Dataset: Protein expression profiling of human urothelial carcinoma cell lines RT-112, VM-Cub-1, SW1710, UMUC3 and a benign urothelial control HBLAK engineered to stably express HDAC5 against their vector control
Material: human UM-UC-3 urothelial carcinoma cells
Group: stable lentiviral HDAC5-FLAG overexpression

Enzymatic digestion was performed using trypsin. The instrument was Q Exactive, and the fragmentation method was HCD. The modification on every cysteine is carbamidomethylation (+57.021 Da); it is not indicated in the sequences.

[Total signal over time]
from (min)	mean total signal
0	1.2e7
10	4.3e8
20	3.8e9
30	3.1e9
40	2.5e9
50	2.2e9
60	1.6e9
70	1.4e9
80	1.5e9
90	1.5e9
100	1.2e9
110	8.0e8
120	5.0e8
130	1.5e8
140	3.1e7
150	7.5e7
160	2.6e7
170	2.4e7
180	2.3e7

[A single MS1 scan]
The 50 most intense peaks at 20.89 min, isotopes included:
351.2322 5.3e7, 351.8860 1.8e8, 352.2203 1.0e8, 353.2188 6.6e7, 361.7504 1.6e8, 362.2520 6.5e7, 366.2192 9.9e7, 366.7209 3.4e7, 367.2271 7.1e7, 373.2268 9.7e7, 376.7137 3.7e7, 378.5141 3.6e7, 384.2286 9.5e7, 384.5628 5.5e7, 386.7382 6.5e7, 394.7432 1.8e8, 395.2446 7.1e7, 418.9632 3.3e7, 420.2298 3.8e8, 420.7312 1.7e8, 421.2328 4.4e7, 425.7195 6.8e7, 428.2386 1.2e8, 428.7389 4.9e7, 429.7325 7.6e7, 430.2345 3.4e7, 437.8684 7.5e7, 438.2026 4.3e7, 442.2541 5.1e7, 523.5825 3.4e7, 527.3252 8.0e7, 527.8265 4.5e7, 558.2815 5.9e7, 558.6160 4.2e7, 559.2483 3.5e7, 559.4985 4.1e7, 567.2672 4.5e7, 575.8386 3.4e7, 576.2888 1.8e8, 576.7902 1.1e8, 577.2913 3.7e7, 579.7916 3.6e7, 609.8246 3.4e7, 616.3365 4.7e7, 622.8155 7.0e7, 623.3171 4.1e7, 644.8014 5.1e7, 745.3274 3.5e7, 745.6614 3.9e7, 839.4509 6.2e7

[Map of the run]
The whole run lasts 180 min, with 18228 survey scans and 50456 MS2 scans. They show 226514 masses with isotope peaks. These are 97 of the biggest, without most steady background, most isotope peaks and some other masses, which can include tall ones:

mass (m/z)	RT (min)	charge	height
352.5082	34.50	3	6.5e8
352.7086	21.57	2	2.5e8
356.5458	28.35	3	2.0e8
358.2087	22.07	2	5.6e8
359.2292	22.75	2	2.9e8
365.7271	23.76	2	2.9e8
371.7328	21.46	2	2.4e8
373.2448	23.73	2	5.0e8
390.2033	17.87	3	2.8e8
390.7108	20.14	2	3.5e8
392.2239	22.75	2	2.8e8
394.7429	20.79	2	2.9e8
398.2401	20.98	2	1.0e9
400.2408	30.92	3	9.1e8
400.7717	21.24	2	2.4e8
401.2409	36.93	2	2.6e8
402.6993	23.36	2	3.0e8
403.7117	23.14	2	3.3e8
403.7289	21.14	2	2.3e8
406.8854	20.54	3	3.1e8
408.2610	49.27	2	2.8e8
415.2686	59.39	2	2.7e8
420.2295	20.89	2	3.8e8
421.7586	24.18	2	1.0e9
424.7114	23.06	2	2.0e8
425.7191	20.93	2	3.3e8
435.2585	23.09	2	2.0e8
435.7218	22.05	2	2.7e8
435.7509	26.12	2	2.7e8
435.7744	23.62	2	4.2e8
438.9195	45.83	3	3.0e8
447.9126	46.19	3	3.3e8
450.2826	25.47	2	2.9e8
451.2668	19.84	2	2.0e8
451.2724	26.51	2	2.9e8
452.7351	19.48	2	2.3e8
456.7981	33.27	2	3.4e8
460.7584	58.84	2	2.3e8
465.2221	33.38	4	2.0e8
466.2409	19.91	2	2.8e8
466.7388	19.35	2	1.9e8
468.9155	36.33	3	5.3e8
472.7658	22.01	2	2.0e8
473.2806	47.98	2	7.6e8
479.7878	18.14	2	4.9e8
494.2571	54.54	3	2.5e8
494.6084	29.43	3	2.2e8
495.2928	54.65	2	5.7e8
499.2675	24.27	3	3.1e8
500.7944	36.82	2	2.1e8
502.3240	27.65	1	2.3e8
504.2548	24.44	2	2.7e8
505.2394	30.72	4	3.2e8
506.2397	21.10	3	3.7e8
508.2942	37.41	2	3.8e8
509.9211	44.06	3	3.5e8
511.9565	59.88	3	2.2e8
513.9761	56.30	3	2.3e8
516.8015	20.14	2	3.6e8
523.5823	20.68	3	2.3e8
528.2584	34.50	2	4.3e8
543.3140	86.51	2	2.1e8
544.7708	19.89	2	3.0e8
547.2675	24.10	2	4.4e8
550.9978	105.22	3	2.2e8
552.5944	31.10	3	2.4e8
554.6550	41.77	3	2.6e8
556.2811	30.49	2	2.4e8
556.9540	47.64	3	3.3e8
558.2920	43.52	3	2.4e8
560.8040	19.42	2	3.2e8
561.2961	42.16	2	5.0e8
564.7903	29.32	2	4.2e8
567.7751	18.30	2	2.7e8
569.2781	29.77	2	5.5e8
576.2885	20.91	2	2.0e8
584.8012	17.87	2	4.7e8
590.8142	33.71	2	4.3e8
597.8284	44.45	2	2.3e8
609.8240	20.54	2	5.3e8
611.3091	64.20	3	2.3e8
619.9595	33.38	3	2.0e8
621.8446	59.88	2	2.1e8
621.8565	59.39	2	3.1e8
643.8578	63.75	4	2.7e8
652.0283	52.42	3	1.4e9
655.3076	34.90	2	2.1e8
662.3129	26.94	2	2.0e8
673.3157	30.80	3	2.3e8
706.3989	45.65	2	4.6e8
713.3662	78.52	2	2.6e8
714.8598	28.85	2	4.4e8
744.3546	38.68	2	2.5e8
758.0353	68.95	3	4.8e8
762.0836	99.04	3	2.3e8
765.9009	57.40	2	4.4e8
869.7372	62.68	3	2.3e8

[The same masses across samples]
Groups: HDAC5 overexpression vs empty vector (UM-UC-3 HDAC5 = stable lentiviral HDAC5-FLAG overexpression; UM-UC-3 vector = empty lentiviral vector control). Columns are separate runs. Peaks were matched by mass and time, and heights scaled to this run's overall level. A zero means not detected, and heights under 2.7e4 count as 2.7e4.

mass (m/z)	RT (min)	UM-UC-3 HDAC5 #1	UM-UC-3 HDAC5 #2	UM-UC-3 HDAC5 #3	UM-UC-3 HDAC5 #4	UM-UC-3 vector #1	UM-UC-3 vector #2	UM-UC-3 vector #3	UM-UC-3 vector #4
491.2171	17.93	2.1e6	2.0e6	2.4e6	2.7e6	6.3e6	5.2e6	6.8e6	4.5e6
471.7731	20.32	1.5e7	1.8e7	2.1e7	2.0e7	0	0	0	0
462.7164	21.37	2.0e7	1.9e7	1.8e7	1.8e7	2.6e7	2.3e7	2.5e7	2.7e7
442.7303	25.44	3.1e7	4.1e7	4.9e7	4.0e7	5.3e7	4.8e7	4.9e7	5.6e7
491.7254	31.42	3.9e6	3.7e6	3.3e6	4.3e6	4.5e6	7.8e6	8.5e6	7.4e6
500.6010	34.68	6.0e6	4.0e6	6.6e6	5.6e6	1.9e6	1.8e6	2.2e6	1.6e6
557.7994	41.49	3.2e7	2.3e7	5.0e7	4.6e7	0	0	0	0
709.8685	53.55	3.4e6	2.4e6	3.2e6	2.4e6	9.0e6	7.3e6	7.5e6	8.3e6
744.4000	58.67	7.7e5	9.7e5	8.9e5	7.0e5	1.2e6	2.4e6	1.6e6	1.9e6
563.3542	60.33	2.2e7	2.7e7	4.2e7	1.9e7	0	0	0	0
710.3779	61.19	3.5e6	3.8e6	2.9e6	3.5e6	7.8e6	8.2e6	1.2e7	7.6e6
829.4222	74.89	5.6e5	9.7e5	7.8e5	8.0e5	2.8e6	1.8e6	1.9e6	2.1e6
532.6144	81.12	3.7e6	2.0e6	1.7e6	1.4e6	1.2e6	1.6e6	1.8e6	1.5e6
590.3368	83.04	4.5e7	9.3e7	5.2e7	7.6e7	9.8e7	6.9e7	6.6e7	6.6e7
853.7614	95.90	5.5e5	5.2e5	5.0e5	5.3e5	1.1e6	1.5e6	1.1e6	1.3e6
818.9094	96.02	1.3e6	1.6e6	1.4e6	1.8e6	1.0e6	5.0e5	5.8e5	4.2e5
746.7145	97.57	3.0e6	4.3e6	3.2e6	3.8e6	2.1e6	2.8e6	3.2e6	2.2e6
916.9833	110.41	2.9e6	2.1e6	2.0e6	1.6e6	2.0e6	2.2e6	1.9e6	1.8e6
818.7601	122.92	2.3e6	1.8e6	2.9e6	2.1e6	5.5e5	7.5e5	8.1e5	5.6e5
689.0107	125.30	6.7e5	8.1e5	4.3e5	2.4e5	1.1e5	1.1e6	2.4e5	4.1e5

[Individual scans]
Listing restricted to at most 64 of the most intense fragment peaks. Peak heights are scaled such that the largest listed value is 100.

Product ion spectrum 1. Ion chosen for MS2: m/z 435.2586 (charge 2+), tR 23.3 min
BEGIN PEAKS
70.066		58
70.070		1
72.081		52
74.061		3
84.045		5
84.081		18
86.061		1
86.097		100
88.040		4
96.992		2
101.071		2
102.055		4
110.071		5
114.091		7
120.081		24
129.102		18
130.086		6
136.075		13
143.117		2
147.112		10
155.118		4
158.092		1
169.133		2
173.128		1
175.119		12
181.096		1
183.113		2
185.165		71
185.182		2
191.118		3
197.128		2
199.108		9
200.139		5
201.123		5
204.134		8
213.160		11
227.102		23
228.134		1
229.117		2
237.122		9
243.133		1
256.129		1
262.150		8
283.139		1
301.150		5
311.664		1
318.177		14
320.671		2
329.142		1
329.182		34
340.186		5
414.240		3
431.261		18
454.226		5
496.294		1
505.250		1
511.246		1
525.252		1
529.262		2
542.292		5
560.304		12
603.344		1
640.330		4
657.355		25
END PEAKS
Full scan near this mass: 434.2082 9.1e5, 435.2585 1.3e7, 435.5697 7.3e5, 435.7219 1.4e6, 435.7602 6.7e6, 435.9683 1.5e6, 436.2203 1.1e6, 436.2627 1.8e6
Assignment: VIPELNGK
Probability: 0.99
Source protein: Glyceraldehyde-3-phosphate dehydrogenase (GAPDH, P04406)
Peak labels:
BEGIN PEAKS
70.066		58 P immonium
70.070		1 ?
72.081		52 V immonium
74.061		3 ?
84.045		5 E-18 immonium
84.081		18 K-17 immonium
86.061		1 ?
86.097		100 L/I immonium
88.040		4 ?
96.992		2 ?
101.071		2 ?
102.055		4 E immonium
110.071		5 ?
114.091		7 ?
120.081		24 ?
129.102		18 y1-18
130.086		6 y1-17
136.075		13 ?
143.117		2 ?
147.112		10 y1
155.118		4 ?
158.092		1 ?
169.133		2 ?
173.128		1 ?
175.119		12 ?
181.096		1 ?
183.113		2 ?
185.165		71 a2
185.182		2 ?
191.118		3 ?
197.128		2 ?
199.108		9 int(PE-28)
200.139		5 int(LN-28)
201.123		5 ?
204.134		8 y2
213.160		11 b2
227.102		23 int(PE)
228.134		1 int(LN)
229.117		2 ?
237.122		9 ?
243.133		1 int(EL)
256.129		1 ?
262.150		8 ?
283.139		1 ?
301.150		5 y3-17
311.664		1 ?
318.177		14 y3
320.671		2 y6-17^2
329.142		1 ?
329.182		34 y6^2
340.186		5 int(IPE)
414.240		3 ?
431.261		18 y4
454.226		5 int(PELN)
496.294		1 ?
505.250		1 ?
511.246		1 ?
525.252		1 ?
529.262		2 ?
542.292		5 y5-18
560.304		12 y5
603.344		1 ?
640.330		4 y6-17
657.355		25 y6
END PEAKS

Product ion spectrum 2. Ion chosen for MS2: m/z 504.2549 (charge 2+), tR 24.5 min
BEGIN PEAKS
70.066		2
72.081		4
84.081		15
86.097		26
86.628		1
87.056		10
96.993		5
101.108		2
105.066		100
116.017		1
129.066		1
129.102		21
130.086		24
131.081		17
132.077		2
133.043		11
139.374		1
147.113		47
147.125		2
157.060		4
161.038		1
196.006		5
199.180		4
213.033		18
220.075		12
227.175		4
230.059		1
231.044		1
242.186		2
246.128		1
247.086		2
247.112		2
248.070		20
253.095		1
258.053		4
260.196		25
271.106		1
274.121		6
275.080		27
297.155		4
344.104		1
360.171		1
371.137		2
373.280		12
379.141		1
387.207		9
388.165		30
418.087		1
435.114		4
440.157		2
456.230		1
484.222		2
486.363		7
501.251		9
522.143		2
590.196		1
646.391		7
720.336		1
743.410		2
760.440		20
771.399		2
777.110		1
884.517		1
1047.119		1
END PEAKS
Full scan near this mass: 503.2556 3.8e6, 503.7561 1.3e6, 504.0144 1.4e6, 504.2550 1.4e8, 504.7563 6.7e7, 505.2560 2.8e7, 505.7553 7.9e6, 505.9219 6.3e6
Assignment: SCNCLLLK
Probability: 0.99
Source protein: Alpha-enolase (ENO1, P06733)
Peak labels:
BEGIN PEAKS
70.066		2 ?
72.081		4 ?
84.081		15 K-17 immonium
86.097		26 L/I immonium
86.628		1 ?
87.056		10 N immonium
96.993		5 ?
101.108		2 K immonium
105.066		100 ?
116.017		1 ?
129.066		1 ?
129.102		21 y1-18
130.086		24 y1-17
131.081		17 ?
132.077		2 ?
133.043		11 C(cam) immonium
139.374		1 ?
147.113		47 y1
147.125		2 ?
157.060		4 ?
161.038		1 ?
196.006		5 ?
199.180		4 ?
213.033		18 ?
220.075		12 a2
227.175		4 ?
230.059		1 b2-18
231.044		1 ?
242.186		2 y2-18
246.128		1 ?
247.086		2 ?
247.112		2 ?
248.070		20 b2
253.095		1 ?
258.053		4 ?
260.196		25 y2
271.106		1 ?
274.121		6 ?
275.080		27 ?
297.155		4 ?
344.104		1 b3-18
360.171		1 ?
371.137		2 ?
373.280		12 y3
379.141		1 ?
387.207		9 int(CLL)
388.165		30 int(NCL)
418.087		1 ?
435.114		4 int(CNC)
440.157		2 ?
456.230		1 ?
484.222		2 ?
486.363		7 y4
501.251		9 int(NCLL)
522.143		2 b4
590.196		1 ?
646.391		7 y5
720.336		1 ?
743.410		2 y6-17
760.440		20 y6
771.399		2 ?
777.110		1 ?
884.517		1 ?
1047.119		1 ?
END PEAKS

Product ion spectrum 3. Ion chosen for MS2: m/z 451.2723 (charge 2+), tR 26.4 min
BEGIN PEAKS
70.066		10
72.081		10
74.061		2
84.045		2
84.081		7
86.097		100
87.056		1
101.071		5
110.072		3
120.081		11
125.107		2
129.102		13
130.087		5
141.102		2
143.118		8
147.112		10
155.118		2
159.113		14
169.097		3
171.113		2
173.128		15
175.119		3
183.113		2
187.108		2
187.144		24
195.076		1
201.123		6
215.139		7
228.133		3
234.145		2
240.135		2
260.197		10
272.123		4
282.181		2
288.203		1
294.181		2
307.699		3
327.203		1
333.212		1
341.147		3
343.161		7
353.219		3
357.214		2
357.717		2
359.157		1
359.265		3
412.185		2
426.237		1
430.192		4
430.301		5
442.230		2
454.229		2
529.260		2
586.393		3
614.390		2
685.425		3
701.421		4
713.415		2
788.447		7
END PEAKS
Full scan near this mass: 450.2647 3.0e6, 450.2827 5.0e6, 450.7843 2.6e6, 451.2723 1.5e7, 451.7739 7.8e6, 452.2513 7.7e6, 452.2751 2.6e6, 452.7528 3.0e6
Assignment: LSDGVAVLK
Probability: 0.99
Source protein: 60 kDa heat shock protein, mitochondrial (HSPD1, P10809)
Peak labels:
BEGIN PEAKS
70.066		10 ?
72.081		10 V immonium
74.061		2 ?
84.045		2 ?
84.081		7 K-17 immonium
86.097		100 L/I immonium
87.056		1 ?
101.071		5 ?
110.072		3 ?
120.081		11 ?
125.107		2 ?
129.102		13 y1-18
130.087		5 y1-17
141.102		2 ?
143.118		8 int(VA-28)
147.112		10 y1
155.118		2 ?
159.113		14 ?
169.097		3 ?
171.113		2 int(VA)
173.128		15 a2
175.119		3 ?
183.113		2 b2-18
187.108		2 ?
187.144		24 ?
195.076		1 ?
201.123		6 b2
215.139		7 ?
228.133		3 int(GVA)
234.145		2 ?
240.135		2 ?
260.197		10 y2
272.123		4 int(DGV)
282.181		2 ?
288.203		1 ?
294.181		2 ?
307.699		3 ?
327.203		1 int(GVAV)
333.212		1 ?
341.147		3 ?
343.161		7 int(DGVA)
353.219		3 ?
357.214		2 ?
357.717		2 ?
359.157		1 int(SDGV)
359.265		3 y3
412.185		2 ?
426.237		1 ?
430.192		4 ?
430.301		5 y4
442.230		2 ?
454.229		2 b5-18
529.260		2 ?
586.393		3 y6
614.390		2 ?
685.425		3 ?
701.421		4 y7
713.415		2 ?
788.447		7 y8
END PEAKS

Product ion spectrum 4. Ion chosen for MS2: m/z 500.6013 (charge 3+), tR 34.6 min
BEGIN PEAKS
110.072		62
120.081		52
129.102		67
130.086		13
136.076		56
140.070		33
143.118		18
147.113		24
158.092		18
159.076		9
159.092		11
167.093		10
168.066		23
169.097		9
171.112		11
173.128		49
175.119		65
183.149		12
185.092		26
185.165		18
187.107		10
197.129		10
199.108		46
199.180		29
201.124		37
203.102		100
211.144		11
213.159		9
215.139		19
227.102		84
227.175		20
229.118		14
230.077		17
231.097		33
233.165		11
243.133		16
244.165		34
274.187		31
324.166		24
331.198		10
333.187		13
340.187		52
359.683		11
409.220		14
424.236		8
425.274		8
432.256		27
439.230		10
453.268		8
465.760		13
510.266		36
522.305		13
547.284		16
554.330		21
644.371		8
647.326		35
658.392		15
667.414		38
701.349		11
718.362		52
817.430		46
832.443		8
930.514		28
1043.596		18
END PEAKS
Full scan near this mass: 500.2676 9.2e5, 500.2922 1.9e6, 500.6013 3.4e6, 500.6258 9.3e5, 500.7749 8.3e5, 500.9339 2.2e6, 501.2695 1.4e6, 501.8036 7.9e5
Assignment: TEPELLVAHAYTR
Probability: 0.99
Source protein: Heme oxygenase 1 (HMOX1, P09601)
Peak labels:
BEGIN PEAKS
110.072		62 H immonium
120.081		52 ?
129.102		67 ?
130.086		13 ?
136.076		56 Y immonium
140.070		33 ?
143.118		18 ?
147.113		24 ?
158.092		18 y1-17
159.076		9 ?
159.092		11 ?
167.093		10 ?
168.066		23 ?
169.097		9 ?
171.112		11 ?
173.128		49 ?
175.119		65 y1
183.149		12 ?
185.092		26 ?
185.165		18 ?
187.107		10 ?
197.129		10 ?
199.108		46 ?
199.180		29 ?
201.124		37 ?
203.102		100 a2
211.144		11 ?
213.159		9 ?
215.139		19 ?
227.102		84 ?
227.175		20 ?
229.118		14 ?
230.077		17 ?
231.097		33 b2
233.165		11 ?
243.133		16 ?
244.165		34 ?
274.187		31 ?
324.166		24 y5^2
331.198		10 ?
333.187		13 ?
340.187		52 int(PEL)
359.683		11 y6^2
409.220		14 y7^2
424.236		8 ?
425.274		8 ?
432.256		27 ?
439.230		10 y3
453.268		8 int(PELL)
465.760		13 y8^2
510.266		36 y4
522.305		13 y9^2
547.284		16 ?
554.330		21 ?
644.371		8 ?
647.326		35 y5
658.392		15 ?
667.414		38 ?
701.349		11 ?
718.362		52 y6
817.430		46 y7
832.443		8 ?
930.514		28 y8
1043.596		18 y9
END PEAKS
Apparently also in the isolation window: SGKAPILIATDVASR (3+, m/z 500.29): 333.187 (y3), 432.256 (y4), 547.284 (y5), 554.330 (b6), 667.414 (b7)

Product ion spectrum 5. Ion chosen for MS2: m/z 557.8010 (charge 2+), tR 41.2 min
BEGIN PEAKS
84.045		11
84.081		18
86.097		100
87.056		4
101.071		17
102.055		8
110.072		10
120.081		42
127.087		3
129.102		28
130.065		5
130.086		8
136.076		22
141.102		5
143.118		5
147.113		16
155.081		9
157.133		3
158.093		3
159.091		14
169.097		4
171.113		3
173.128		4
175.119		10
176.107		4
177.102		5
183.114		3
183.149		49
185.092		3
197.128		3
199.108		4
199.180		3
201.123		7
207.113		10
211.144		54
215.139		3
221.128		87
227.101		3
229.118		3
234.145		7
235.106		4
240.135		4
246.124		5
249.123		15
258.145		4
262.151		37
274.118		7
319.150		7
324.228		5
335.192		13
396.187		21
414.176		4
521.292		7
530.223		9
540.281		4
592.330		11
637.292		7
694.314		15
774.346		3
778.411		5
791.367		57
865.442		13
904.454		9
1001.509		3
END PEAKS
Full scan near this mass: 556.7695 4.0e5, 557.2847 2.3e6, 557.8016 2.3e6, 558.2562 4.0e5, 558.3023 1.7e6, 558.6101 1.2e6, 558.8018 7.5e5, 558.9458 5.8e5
Assignment: LPLPGPYDSR
Probability: 0.99
Source protein: Histone deacetylase 5 (HDAC5, Q9UQL6)
Peak labels:
BEGIN PEAKS
84.045		11 ?
84.081		18 ?
86.097		100 L/I immonium
87.056		4 ?
101.071		17 ?
102.055		8 ?
110.072		10 ?
120.081		42 ?
127.087		3 int(PG-28)
129.102		28 ?
130.065		5 ?
130.086		8 ?
136.076		22 Y immonium
141.102		5 ?
143.118		5 ?
147.113		16 ?
155.081		9 int(PG)
157.133		3 ?
158.093		3 y1-17
159.091		14 ?
169.097		4 ?
171.113		3 ?
173.128		4 ?
175.119		10 y1
176.107		4 ?
177.102		5 ?
183.114		3 ?
183.149		49 a2
185.092		3 ?
197.128		3 ?
199.108		4 ?
199.180		3 ?
201.123		7 ?
207.113		10 ?
211.144		54 b2
215.139		3 ?
221.128		87 ?
227.101		3 ?
229.118		3 ?
234.145		7 ?
235.106		4 ?
240.135		4 ?
246.124		5 ?
249.123		15 ?
258.145		4 ?
262.151		37 y2
274.118		7 ?
319.150		7 y5^2
324.228		5 b3
335.192		13 ?
396.187		21 y7^2
414.176		4 ?
521.292		7 ?
530.223		9 int(PGPYD)
540.281		4 ?
592.330		11 ?
637.292		7 y5
694.314		15 y6
774.346		3 y7-17
778.411		5 ?
791.367		57 y7
865.442		13 ?
904.454		9 y8
1001.509		3 y9
END PEAKS

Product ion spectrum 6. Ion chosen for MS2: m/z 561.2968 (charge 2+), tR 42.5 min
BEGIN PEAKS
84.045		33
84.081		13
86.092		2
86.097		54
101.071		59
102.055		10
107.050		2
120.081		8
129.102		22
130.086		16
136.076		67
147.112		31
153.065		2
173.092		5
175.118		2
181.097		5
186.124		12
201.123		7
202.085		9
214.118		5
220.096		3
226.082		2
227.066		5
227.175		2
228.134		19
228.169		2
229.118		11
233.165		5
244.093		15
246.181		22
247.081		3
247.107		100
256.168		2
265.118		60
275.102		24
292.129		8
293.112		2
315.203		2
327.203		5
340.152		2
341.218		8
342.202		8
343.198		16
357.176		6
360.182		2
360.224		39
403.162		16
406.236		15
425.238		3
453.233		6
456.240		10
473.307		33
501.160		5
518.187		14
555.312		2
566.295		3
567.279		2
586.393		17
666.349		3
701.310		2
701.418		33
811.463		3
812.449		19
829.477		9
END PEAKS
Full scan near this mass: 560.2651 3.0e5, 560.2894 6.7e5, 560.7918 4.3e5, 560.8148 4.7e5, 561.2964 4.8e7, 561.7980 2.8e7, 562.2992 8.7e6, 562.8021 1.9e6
Assignment: EYQDLLNVK
Probability: 0.99
Source protein: Vimentin (VIM, P08670) (or a close relative)
Peak labels:
BEGIN PEAKS
84.045		33 E-18 immonium
84.081		13 K-17 immonium
86.092		2 ?
86.097		54 L/I immonium
101.071		59 Q immonium
102.055		10 a1
107.050		2 ?
120.081		8 ?
129.102		22 y1-18
130.086		16 y1-17
136.076		67 Y immonium
147.112		31 y1
153.065		2 ?
173.092		5 ?
175.118		2 ?
181.097		5 ?
186.124		12 int(NV-28)
201.123		7 int(DL-28)
202.085		9 ?
214.118		5 int(NV)
220.096		3 ?
226.082		2 ?
227.066		5 ?
227.175		2 int(LL)
228.134		19 int(LN)
228.169		2 y2-18
229.118		11 int(DL)
233.165		5 ?
244.093		15 int(QD)
246.181		22 y2
247.081		3 ?
247.107		100 ?
256.168		2 ?
265.118		60 a2
275.102		24 b2-18
292.129		8 int(YQ)
293.112		2 b2
315.203		2 ?
327.203		5 int(LNV)
340.152		2 ?
341.218		8 int(LLN)
342.202		8 int(DLL)
343.198		16 y3-17
357.176		6 int(QDL)
360.182		2 ?
360.224		39 y3
403.162		16 b3-18
406.236		15 y7-18^2
425.238		3 ?
453.233		6 ?
456.240		10 ?
473.307		33 y4
501.160		5 ?
518.187		14 b4-18
555.312		2 ?
566.295		3 ?
567.279		2 ?
586.393		17 y5
666.349		3 ?
701.310		2 ?
701.418		33 y6
811.463		3 y7-18
812.449		19 y7-17
829.477		9 y7
END PEAKS

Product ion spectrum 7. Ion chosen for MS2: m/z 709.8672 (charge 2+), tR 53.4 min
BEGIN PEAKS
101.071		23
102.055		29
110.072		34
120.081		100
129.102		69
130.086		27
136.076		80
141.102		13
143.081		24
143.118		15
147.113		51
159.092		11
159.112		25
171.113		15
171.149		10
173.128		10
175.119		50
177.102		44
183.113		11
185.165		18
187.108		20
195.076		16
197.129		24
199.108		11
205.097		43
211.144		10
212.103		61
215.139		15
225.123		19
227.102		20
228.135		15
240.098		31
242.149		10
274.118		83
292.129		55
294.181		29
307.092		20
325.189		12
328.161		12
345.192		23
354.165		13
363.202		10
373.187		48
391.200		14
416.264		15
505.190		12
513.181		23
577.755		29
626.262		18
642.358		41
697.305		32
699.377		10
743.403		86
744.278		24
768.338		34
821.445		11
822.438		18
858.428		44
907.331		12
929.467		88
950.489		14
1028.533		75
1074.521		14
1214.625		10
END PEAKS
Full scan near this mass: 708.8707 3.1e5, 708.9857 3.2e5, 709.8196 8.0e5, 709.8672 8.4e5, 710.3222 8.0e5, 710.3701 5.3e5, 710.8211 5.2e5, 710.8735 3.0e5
Assignment: GFSVVADTPELQR
Probability: 0.99
Source protein: LIM and SH3 domain protein 1 (LASP1, Q14847)
Peak labels:
BEGIN PEAKS
101.071		23 Q immonium
102.055		29 E immonium
110.072		34 ?
120.081		100 F immonium
129.102		69 ?
130.086		27 ?
136.076		80 ?
141.102		13 ?
143.081		24 ?
143.118		15 int(VA-28)
147.113		51 ?
159.092		11 ?
159.112		25 int(SV-28)
171.113		15 int(VA)
171.149		10 ?
173.128		10 ?
175.119		50 y1
177.102		44 a2
183.113		11 ?
185.165		18 ?
187.108		20 int(SV)
195.076		16 ?
197.129		24 ?
199.108		11 int(TP)
205.097		43 b2
211.144		10 ?
212.103		61 ?
215.139		15 ?
225.123		19 ?
227.102		20 int(PE)
228.135		15 ?
240.098		31 ?
242.149		10 int(LQ)
274.118		83 b3-18
292.129		55 b3
294.181		29 ?
307.092		20 ?
325.189		12 ?
328.161		12 ?
345.192		23 ?
354.165		13 ?
363.202		10 y6-18^2
373.187		48 b4-18
391.200		14 b4
416.264		15 y3
505.190		12 ?
513.181		23 ?
577.755		29 ?
626.262		18 ?
642.358		41 y5
697.305		32 ?
699.377		10 ?
743.403		86 y6
744.278		24 ?
768.338		34 ?
821.445		11 ?
822.438		18 ?
858.428		44 y7
907.331		12 ?
929.467		88 y8
950.489		14 ?
1028.533		75 y9
1074.521		14 ?
1214.625		10 y11
END PEAKS

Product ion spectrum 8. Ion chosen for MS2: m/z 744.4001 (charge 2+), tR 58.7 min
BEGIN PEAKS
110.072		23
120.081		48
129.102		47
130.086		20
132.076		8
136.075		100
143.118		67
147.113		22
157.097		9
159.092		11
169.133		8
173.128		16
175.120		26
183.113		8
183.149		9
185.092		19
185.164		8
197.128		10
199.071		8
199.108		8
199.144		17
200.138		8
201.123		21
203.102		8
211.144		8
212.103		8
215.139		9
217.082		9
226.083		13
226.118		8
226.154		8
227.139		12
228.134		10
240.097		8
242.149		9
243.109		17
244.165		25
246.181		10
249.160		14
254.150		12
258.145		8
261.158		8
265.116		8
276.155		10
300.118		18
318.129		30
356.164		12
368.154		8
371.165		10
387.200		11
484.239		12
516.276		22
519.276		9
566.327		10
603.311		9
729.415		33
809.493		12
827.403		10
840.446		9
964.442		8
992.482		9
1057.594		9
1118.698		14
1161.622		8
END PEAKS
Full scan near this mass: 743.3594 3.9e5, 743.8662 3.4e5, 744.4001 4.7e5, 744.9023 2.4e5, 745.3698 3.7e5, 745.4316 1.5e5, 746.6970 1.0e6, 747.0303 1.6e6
Assignment: TTDLSIQPLSADVK
Probability: 0.99
Source protein: Protein AHNAK2 (AHNAK2, Q8IVF2)
Peak labels:
BEGIN PEAKS
110.072		23 ?
120.081		48 ?
129.102		47 y1-18
130.086		20 y1-17
132.076		8 ?
136.075		100 ?
143.118		67 ?
147.113		22 y1
157.097		9 ?
159.092		11 ?
169.133		8 ?
173.128		16 ?
175.120		26 ?
183.113		8 ?
183.149		9 ?
185.092		19 b2-18
185.164		8 ?
197.128		10 ?
199.071		8 ?
199.108		8 ?
199.144		17 ?
200.138		8 ?
201.123		21 ?
203.102		8 b2
211.144		8 ?
212.103		8 ?
215.139		9 ?
217.082		9 ?
226.083		13 ?
226.118		8 ?
226.154		8 ?
227.139		12 ?
228.134		10 ?
240.097		8 ?
242.149		9 ?
243.109		17 ?
244.165		25 ?
246.181		10 y2
249.160		14 ?
254.150		12 ?
258.145		8 ?
261.158		8 ?
265.116		8 ?
276.155		10 ?
300.118		18 b3-18
318.129		30 b3
356.164		12 ?
368.154		8 ?
371.165		10 ?
387.200		11 ?
484.239		12 ?
516.276		22 ?
519.276		9 y5
566.327		10 ?
603.311		9 ?
729.415		33 y7
809.493		12 ?
827.403		10 ?
840.446		9 y8-17
964.442		8 ?
992.482		9 ?
1057.594		9 y10
1118.698		14 ?
1161.622		8 ?
END PEAKS

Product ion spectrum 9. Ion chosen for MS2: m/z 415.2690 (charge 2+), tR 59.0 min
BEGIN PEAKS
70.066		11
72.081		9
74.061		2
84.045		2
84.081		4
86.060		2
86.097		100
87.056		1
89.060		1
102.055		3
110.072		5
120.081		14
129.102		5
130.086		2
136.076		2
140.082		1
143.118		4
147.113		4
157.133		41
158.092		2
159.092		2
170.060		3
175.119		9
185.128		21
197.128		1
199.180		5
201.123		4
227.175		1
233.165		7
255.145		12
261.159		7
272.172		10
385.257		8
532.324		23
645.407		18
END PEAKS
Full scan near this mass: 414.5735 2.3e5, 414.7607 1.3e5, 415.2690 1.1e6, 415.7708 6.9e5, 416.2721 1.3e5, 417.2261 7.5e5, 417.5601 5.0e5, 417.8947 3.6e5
Assignment: ALLFIPR
Probability: 0.98
Source protein: Heat shock protein HSP 90-beta (HSP90AB1, P08238) (or a close relative)
Peak labels:
BEGIN PEAKS
70.066		11 P immonium
72.081		9 ?
74.061		2 ?
84.045		2 ?
84.081		4 ?
86.060		2 ?
86.097		100 L/I immonium
87.056		1 ?
89.060		1 ?
102.055		3 ?
110.072		5 ?
120.081		14 F immonium
129.102		5 ?
130.086		2 ?
136.076		2 ?
140.082		1 ?
143.118		4 ?
147.113		4 ?
157.133		41 a2
158.092		2 y1-17
159.092		2 ?
170.060		3 ?
175.119		9 y1
185.128		21 b2
197.128		1 ?
199.180		5 int(LL-28)
201.123		4 ?
227.175		1 int(LL)
233.165		7 int(LF-28)
255.145		12 y2-17
261.159		7 int(LF)
272.172		10 y2
385.257		8 y3
532.324		23 y4
645.407		18 y5
END PEAKS

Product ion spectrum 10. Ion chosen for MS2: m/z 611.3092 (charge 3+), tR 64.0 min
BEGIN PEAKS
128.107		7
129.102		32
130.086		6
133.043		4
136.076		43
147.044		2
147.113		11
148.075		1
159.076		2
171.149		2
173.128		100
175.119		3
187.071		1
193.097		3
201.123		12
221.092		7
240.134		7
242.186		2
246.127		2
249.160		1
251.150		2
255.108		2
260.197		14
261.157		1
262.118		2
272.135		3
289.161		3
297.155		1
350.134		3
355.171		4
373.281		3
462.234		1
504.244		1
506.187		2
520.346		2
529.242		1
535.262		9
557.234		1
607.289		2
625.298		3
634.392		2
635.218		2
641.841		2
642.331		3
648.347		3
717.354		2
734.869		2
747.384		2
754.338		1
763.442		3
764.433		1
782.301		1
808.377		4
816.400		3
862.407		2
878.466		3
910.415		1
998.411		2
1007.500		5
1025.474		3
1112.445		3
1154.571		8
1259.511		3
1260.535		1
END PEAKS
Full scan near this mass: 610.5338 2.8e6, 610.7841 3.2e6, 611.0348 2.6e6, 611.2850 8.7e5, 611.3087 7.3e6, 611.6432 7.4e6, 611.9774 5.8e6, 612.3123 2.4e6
Assignment: SIYGEKFEDENFILK
Probability: 0.99
Source protein: Peptidyl-prolyl cis-trans isomerase A (PPIA, P62937)
Peak labels:
BEGIN PEAKS
128.107		7 ?
129.102		32 y1-18
130.086		6 y1-17
133.043		4 ?
136.076		43 Y immonium
147.044		2 ?
147.113		11 y1
148.075		1 ?
159.076		2 int(GE-28)
171.149		2 ?
173.128		100 a2
175.119		3 ?
187.071		1 int(GE)
193.097		3 int(YG-28)
201.123		12 b2
221.092		7 int(YG)
240.134		7 ?
242.186		2 y2-18
246.127		2 ?
249.160		1 ?
251.150		2 ?
255.108		2 ?
260.197		14 y2
261.157		1 int(FI)
262.118		2 int(NF)
272.135		3 ?
289.161		3 ?
297.155		1 ?
350.134		3 int(YGE)
355.171		4 ?
373.281		3 y3
462.234		1 int(GEKF)
504.244		1 int(ENFI)
506.187		2 int(DENF)
520.346		2 y4
529.242		1 ?
535.262		9 ?
557.234		1 ?
607.289		2 ?
625.298		3 ?
634.392		2 y5
635.218		2 ?
641.841		2 y10^2
642.331		3 ?
648.347		3 ?
717.354		2 ?
734.869		2 y12^2
747.384		2 ?
754.338		1 ?
763.442		3 ?
764.433		1 ?
782.301		1 ?
808.377		4 ?
816.400		3 y13^2
862.407		2 ?
878.466		3 y7
910.415		1 ?
998.411		2 ?
1007.500		5 y8
1025.474		3 ?
1112.445		3 ?
1154.571		8 y9
1259.511		3 ?
1260.535		1 ?
END PEAKS

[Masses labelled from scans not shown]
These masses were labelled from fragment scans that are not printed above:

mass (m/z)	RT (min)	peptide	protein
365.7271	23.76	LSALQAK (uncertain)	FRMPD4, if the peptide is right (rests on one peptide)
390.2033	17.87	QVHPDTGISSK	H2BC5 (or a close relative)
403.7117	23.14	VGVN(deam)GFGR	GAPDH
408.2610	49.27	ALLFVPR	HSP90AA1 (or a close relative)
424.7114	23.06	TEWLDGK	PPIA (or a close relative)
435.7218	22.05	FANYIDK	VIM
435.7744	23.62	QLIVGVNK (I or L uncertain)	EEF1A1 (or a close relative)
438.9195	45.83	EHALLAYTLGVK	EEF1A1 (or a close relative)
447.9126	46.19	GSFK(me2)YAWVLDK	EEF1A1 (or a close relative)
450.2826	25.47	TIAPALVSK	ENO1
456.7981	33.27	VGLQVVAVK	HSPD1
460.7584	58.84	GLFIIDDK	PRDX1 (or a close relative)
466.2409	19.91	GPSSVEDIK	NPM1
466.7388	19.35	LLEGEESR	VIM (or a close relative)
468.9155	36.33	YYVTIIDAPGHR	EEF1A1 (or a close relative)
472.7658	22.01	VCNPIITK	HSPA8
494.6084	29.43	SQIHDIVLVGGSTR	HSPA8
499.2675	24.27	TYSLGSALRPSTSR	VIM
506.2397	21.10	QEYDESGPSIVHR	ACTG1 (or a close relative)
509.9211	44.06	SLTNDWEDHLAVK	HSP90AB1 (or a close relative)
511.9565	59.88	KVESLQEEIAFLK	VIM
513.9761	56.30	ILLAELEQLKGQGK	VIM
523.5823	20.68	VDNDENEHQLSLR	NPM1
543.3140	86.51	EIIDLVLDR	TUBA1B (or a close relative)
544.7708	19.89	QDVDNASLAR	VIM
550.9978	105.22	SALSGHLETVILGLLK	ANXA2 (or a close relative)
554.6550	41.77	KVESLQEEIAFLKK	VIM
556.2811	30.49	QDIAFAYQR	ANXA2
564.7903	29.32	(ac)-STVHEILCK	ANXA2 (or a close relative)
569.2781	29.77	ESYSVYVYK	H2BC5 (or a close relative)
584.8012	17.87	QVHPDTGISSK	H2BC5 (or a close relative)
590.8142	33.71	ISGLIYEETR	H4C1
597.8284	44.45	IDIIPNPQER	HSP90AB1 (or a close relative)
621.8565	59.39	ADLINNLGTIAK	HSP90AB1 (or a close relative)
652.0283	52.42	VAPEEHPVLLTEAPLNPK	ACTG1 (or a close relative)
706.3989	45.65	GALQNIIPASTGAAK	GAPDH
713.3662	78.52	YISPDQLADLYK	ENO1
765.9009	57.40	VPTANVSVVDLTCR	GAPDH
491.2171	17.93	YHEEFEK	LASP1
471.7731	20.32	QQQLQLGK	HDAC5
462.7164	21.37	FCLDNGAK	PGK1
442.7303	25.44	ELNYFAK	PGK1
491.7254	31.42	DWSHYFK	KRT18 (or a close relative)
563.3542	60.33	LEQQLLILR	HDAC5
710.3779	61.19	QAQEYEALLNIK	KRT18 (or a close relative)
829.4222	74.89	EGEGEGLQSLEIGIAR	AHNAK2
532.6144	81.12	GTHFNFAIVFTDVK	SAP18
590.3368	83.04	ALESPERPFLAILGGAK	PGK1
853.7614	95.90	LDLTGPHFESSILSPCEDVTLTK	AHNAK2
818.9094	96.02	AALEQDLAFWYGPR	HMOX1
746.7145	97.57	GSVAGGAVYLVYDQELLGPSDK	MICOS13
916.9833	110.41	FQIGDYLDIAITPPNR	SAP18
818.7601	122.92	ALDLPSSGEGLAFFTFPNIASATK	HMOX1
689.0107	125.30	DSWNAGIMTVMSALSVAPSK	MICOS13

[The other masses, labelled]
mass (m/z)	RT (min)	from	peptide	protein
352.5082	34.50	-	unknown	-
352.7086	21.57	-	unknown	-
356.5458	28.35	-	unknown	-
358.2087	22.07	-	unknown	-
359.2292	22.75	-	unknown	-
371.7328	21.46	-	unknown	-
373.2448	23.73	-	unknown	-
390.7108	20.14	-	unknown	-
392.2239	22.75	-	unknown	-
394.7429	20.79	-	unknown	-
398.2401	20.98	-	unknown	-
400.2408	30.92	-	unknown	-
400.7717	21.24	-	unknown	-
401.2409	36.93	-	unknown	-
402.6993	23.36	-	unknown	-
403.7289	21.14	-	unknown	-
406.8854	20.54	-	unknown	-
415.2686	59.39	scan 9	ALLFIPR	HSP90AB1 (or a close relative)
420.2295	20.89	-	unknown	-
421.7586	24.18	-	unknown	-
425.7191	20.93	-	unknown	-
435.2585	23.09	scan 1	VIPELNGK	GAPDH
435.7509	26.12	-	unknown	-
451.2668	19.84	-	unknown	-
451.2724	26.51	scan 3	LSDGVAVLK	HSPD1
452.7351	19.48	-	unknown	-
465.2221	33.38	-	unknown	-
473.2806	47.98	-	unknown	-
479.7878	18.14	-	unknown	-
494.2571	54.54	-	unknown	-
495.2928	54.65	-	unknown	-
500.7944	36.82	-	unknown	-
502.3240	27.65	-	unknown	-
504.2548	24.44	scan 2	SCNCLLLK	ENO1
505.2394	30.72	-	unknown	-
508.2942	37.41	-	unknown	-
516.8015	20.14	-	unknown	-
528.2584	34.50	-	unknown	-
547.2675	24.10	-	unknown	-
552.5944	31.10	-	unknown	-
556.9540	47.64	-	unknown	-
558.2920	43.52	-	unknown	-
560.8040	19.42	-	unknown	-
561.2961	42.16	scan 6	EYQDLLNVK	VIM (or a close relative)
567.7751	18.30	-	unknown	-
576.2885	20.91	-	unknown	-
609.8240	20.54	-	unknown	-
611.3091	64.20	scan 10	SIYGEKFEDENFILK	PPIA
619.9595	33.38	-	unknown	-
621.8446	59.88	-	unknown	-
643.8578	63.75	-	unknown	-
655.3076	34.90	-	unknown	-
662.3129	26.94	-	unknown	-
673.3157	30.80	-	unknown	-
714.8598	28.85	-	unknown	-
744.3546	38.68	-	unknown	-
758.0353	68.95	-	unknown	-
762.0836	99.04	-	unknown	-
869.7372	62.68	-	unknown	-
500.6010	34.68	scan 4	TEPELLVAHAYTR	HMOX1
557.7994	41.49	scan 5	LPLPGPYDSR	HDAC5
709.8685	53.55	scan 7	GFSVVADTPELQR	LASP1
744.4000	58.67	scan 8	TTDLSIQPLSADVK	AHNAK2

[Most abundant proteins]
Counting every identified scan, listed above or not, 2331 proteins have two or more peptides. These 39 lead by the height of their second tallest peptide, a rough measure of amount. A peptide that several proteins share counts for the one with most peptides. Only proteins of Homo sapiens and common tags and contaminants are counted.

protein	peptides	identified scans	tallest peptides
Elongation factor 1-alpha 1 (EEF1A1, P68104) (or a close relative)	23	64	1.0e9 9.1e8 5.8e8
Actin, cytoplasmic 2 (ACTG1, P63261)	28	80	1.4e9 8.7e8 7.7e8
Histone H2B type 1-D (H2BC5, P58876) (or a close relative)	8	32	2.8e9 5.5e8 4.7e8
Vimentin (VIM, P08670)	45	132	5.0e8 4.5e8 3.1e8
Glyceraldehyde-3-phosphate dehydrogenase (GAPDH, P04406)	19	66	4.6e8 4.4e8 3.3e8
Histone H4 (H4C1, P62805)	12	36	4.3e8 4.0e8 3.9e7
Histone H2A type 1-D (H2AC7, P20671) (or a close relative)	5	16	1.1e9 4.0e8 1.7e8
Heat shock protein HSP 90-beta (HSP90AB1, P08238)	44	107	3.5e8 3.3e8 3.1e8
60 kDa heat shock protein, mitochondrial (HSPD1, P10809)	39	100	3.4e8 2.9e8 2.2e8
Alpha-enolase (ENO1, P06733)	28	65	2.9e8 2.7e8 2.6e8
Heat shock cognate 71 kDa protein (HSPA8, P11142)	37	78	2.9e8 2.6e8 2.2e8
Annexin A2 (ANXA2, P07355)	27	64	4.2e8 2.4e8 2.2e8
Peptidyl-prolyl cis-trans isomerase A (PPIA, P62937)	12	28	2.4e8 2.3e8 2.0e8
Nucleophosmin (NPM1, P06748)	13	22	2.8e8 2.3e8 2.1e7
Tubulin alpha-1B chain (TUBA1B, P68363) (or a close relative)	25	78	3.4e8 2.1e8 2.0e8
Endoplasmin (HSP90B1, P14625)	28	46	2.3e8 1.8e8 9.2e7
Peroxiredoxin-1 (PRDX1, Q06830)	12	17	2.3e8 1.8e8 1.7e8
Stress-70 protein, mitochondrial (HSPA9, P38646)	36	87	1.8e8 1.6e8 1.3e8
L-lactate dehydrogenase B chain (LDHB, P07195)	16	33	2.3e8 1.5e8 1.4e8
L-lactate dehydrogenase A chain (LDHA, P00338)	14	28	1.6e8 1.5e8 8.0e7
ATP synthase F(1) complex subunit alpha, mitochondrial (ATP5F1A, P25705)	24	45	1.6e8 1.4e8 1.3e8
Profilin-1 (PFN1, P07737)	11	23	1.5e8 1.4e8 5.0e7
Heterogeneous nuclear ribonucleoprotein A1 (HNRNPA1, P09651)	27	52	1.9e8 1.3e8 7.8e7
Heterogeneous nuclear ribonucleoproteins A2/B1 (HNRNPA2B1, P22626)	20	40	1.6e8 1.3e8 9.3e7
ADP/ATP translocase 2 (SLC25A5, P05141)	18	31	1.6e8 1.3e8 1.3e8
Elongation factor 2 (EEF2, P13639)	36	70	1.8e8 1.2e8 9.7e7
Heat shock protein HSP 90-alpha (HSP90AA1, P07900)	28	53	2.8e8 1.1e8 1.1e8
Heterogeneous nuclear ribonucleoproteins C1/C2 (HNRNPC, P07910)	10	24	1.1e8 1.1e8 7.4e7
ATP synthase F(1) complex subunit beta, mitochondrial (ATP5F1B, P06576)	22	54	1.5e8 1.0e8 9.0e7
Pyruvate kinase PKM (PKM, P14618)	25	47	1.4e8 1.0e8 3.6e7
Cofilin-1 (CFL1, P23528)	13	22	1.1e8 9.9e7 6.2e7
Non-selective voltage-gated ion channel VDAC1 (VDAC1, P21796)	20	37	1.4e8 9.8e7 8.2e7
Eukaryotic initiation factor 4A-I (EIF4A1, P60842)	19	33	1.1e8 9.8e7 6.9e7
Nucleolin (NCL, P19338)	22	38	1.2e8 9.2e7 8.8e7
Peptidyl-prolyl cis-trans isomerase B (PPIB, P23284)	13	30	1.3e8 9.2e7 9.2e7
Small ribosomal subunit protein uS2 (RPSA, P08865)	12	17	1.4e8 9.2e7 4.0e7
Tubulin beta chain (TUBB, P07437)	25	47	1.3e8 9.1e7 6.0e7
10 kDa heat shock protein, mitochondrial (HSPE1, P61604)	6	10	1.5e8 8.8e7 7.5e7
Heterogeneous nuclear ribonucleoprotein D0 (HNRNPD, Q14103)	12	18	1.1e8 8.7e7 1.0e7

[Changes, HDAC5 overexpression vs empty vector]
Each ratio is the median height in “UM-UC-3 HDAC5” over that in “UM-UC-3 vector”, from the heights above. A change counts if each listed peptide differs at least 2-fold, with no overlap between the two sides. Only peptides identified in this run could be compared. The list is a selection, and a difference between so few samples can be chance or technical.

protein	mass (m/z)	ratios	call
Histone deacetylase 5 (HDAC5, Q9UQL6)	557.7994, 563.3542, 471.7731	over 1400, over 910, over 700	higher in UM-UC-3 HDAC5, not detected in UM-UC-3 vector
Heme oxygenase 1 (HMOX1, P09601)	500.6010, 818.7601, 818.9094	3.1, 3.4, 2.8	higher in UM-UC-3 HDAC5
MICOS complex subunit MIC13 (MICOS13, Q5XKP0)	746.7145, 689.0107	1.4, 1.7	no clear change
Histone deacetylase complex subunit SAP18 (SAP18, O00422)	532.6144, 916.9833	1.2, 1.1	no clear change
Phosphoglycerate kinase 1 (PGK1, P00558)	590.3368, 442.7303, 462.7164	0.95, 0.79, 0.73	no clear change
Keratin, type I cytoskeletal 18 (KRT18, P05783)	491.7254, 710.3779	0.5, 0.44	lower in UM-UC-3 HDAC5
Protein AHNAK2 (AHNAK2, Q8IVF2)	744.4000, 829.4222, 853.7614	0.47, 0.4, 0.44	lower in UM-UC-3 HDAC5
LIM and SH3 domain protein 1 (LASP1, Q14847)	709.8685, 491.2171	0.35, 0.39	lower in UM-UC-3 HDAC5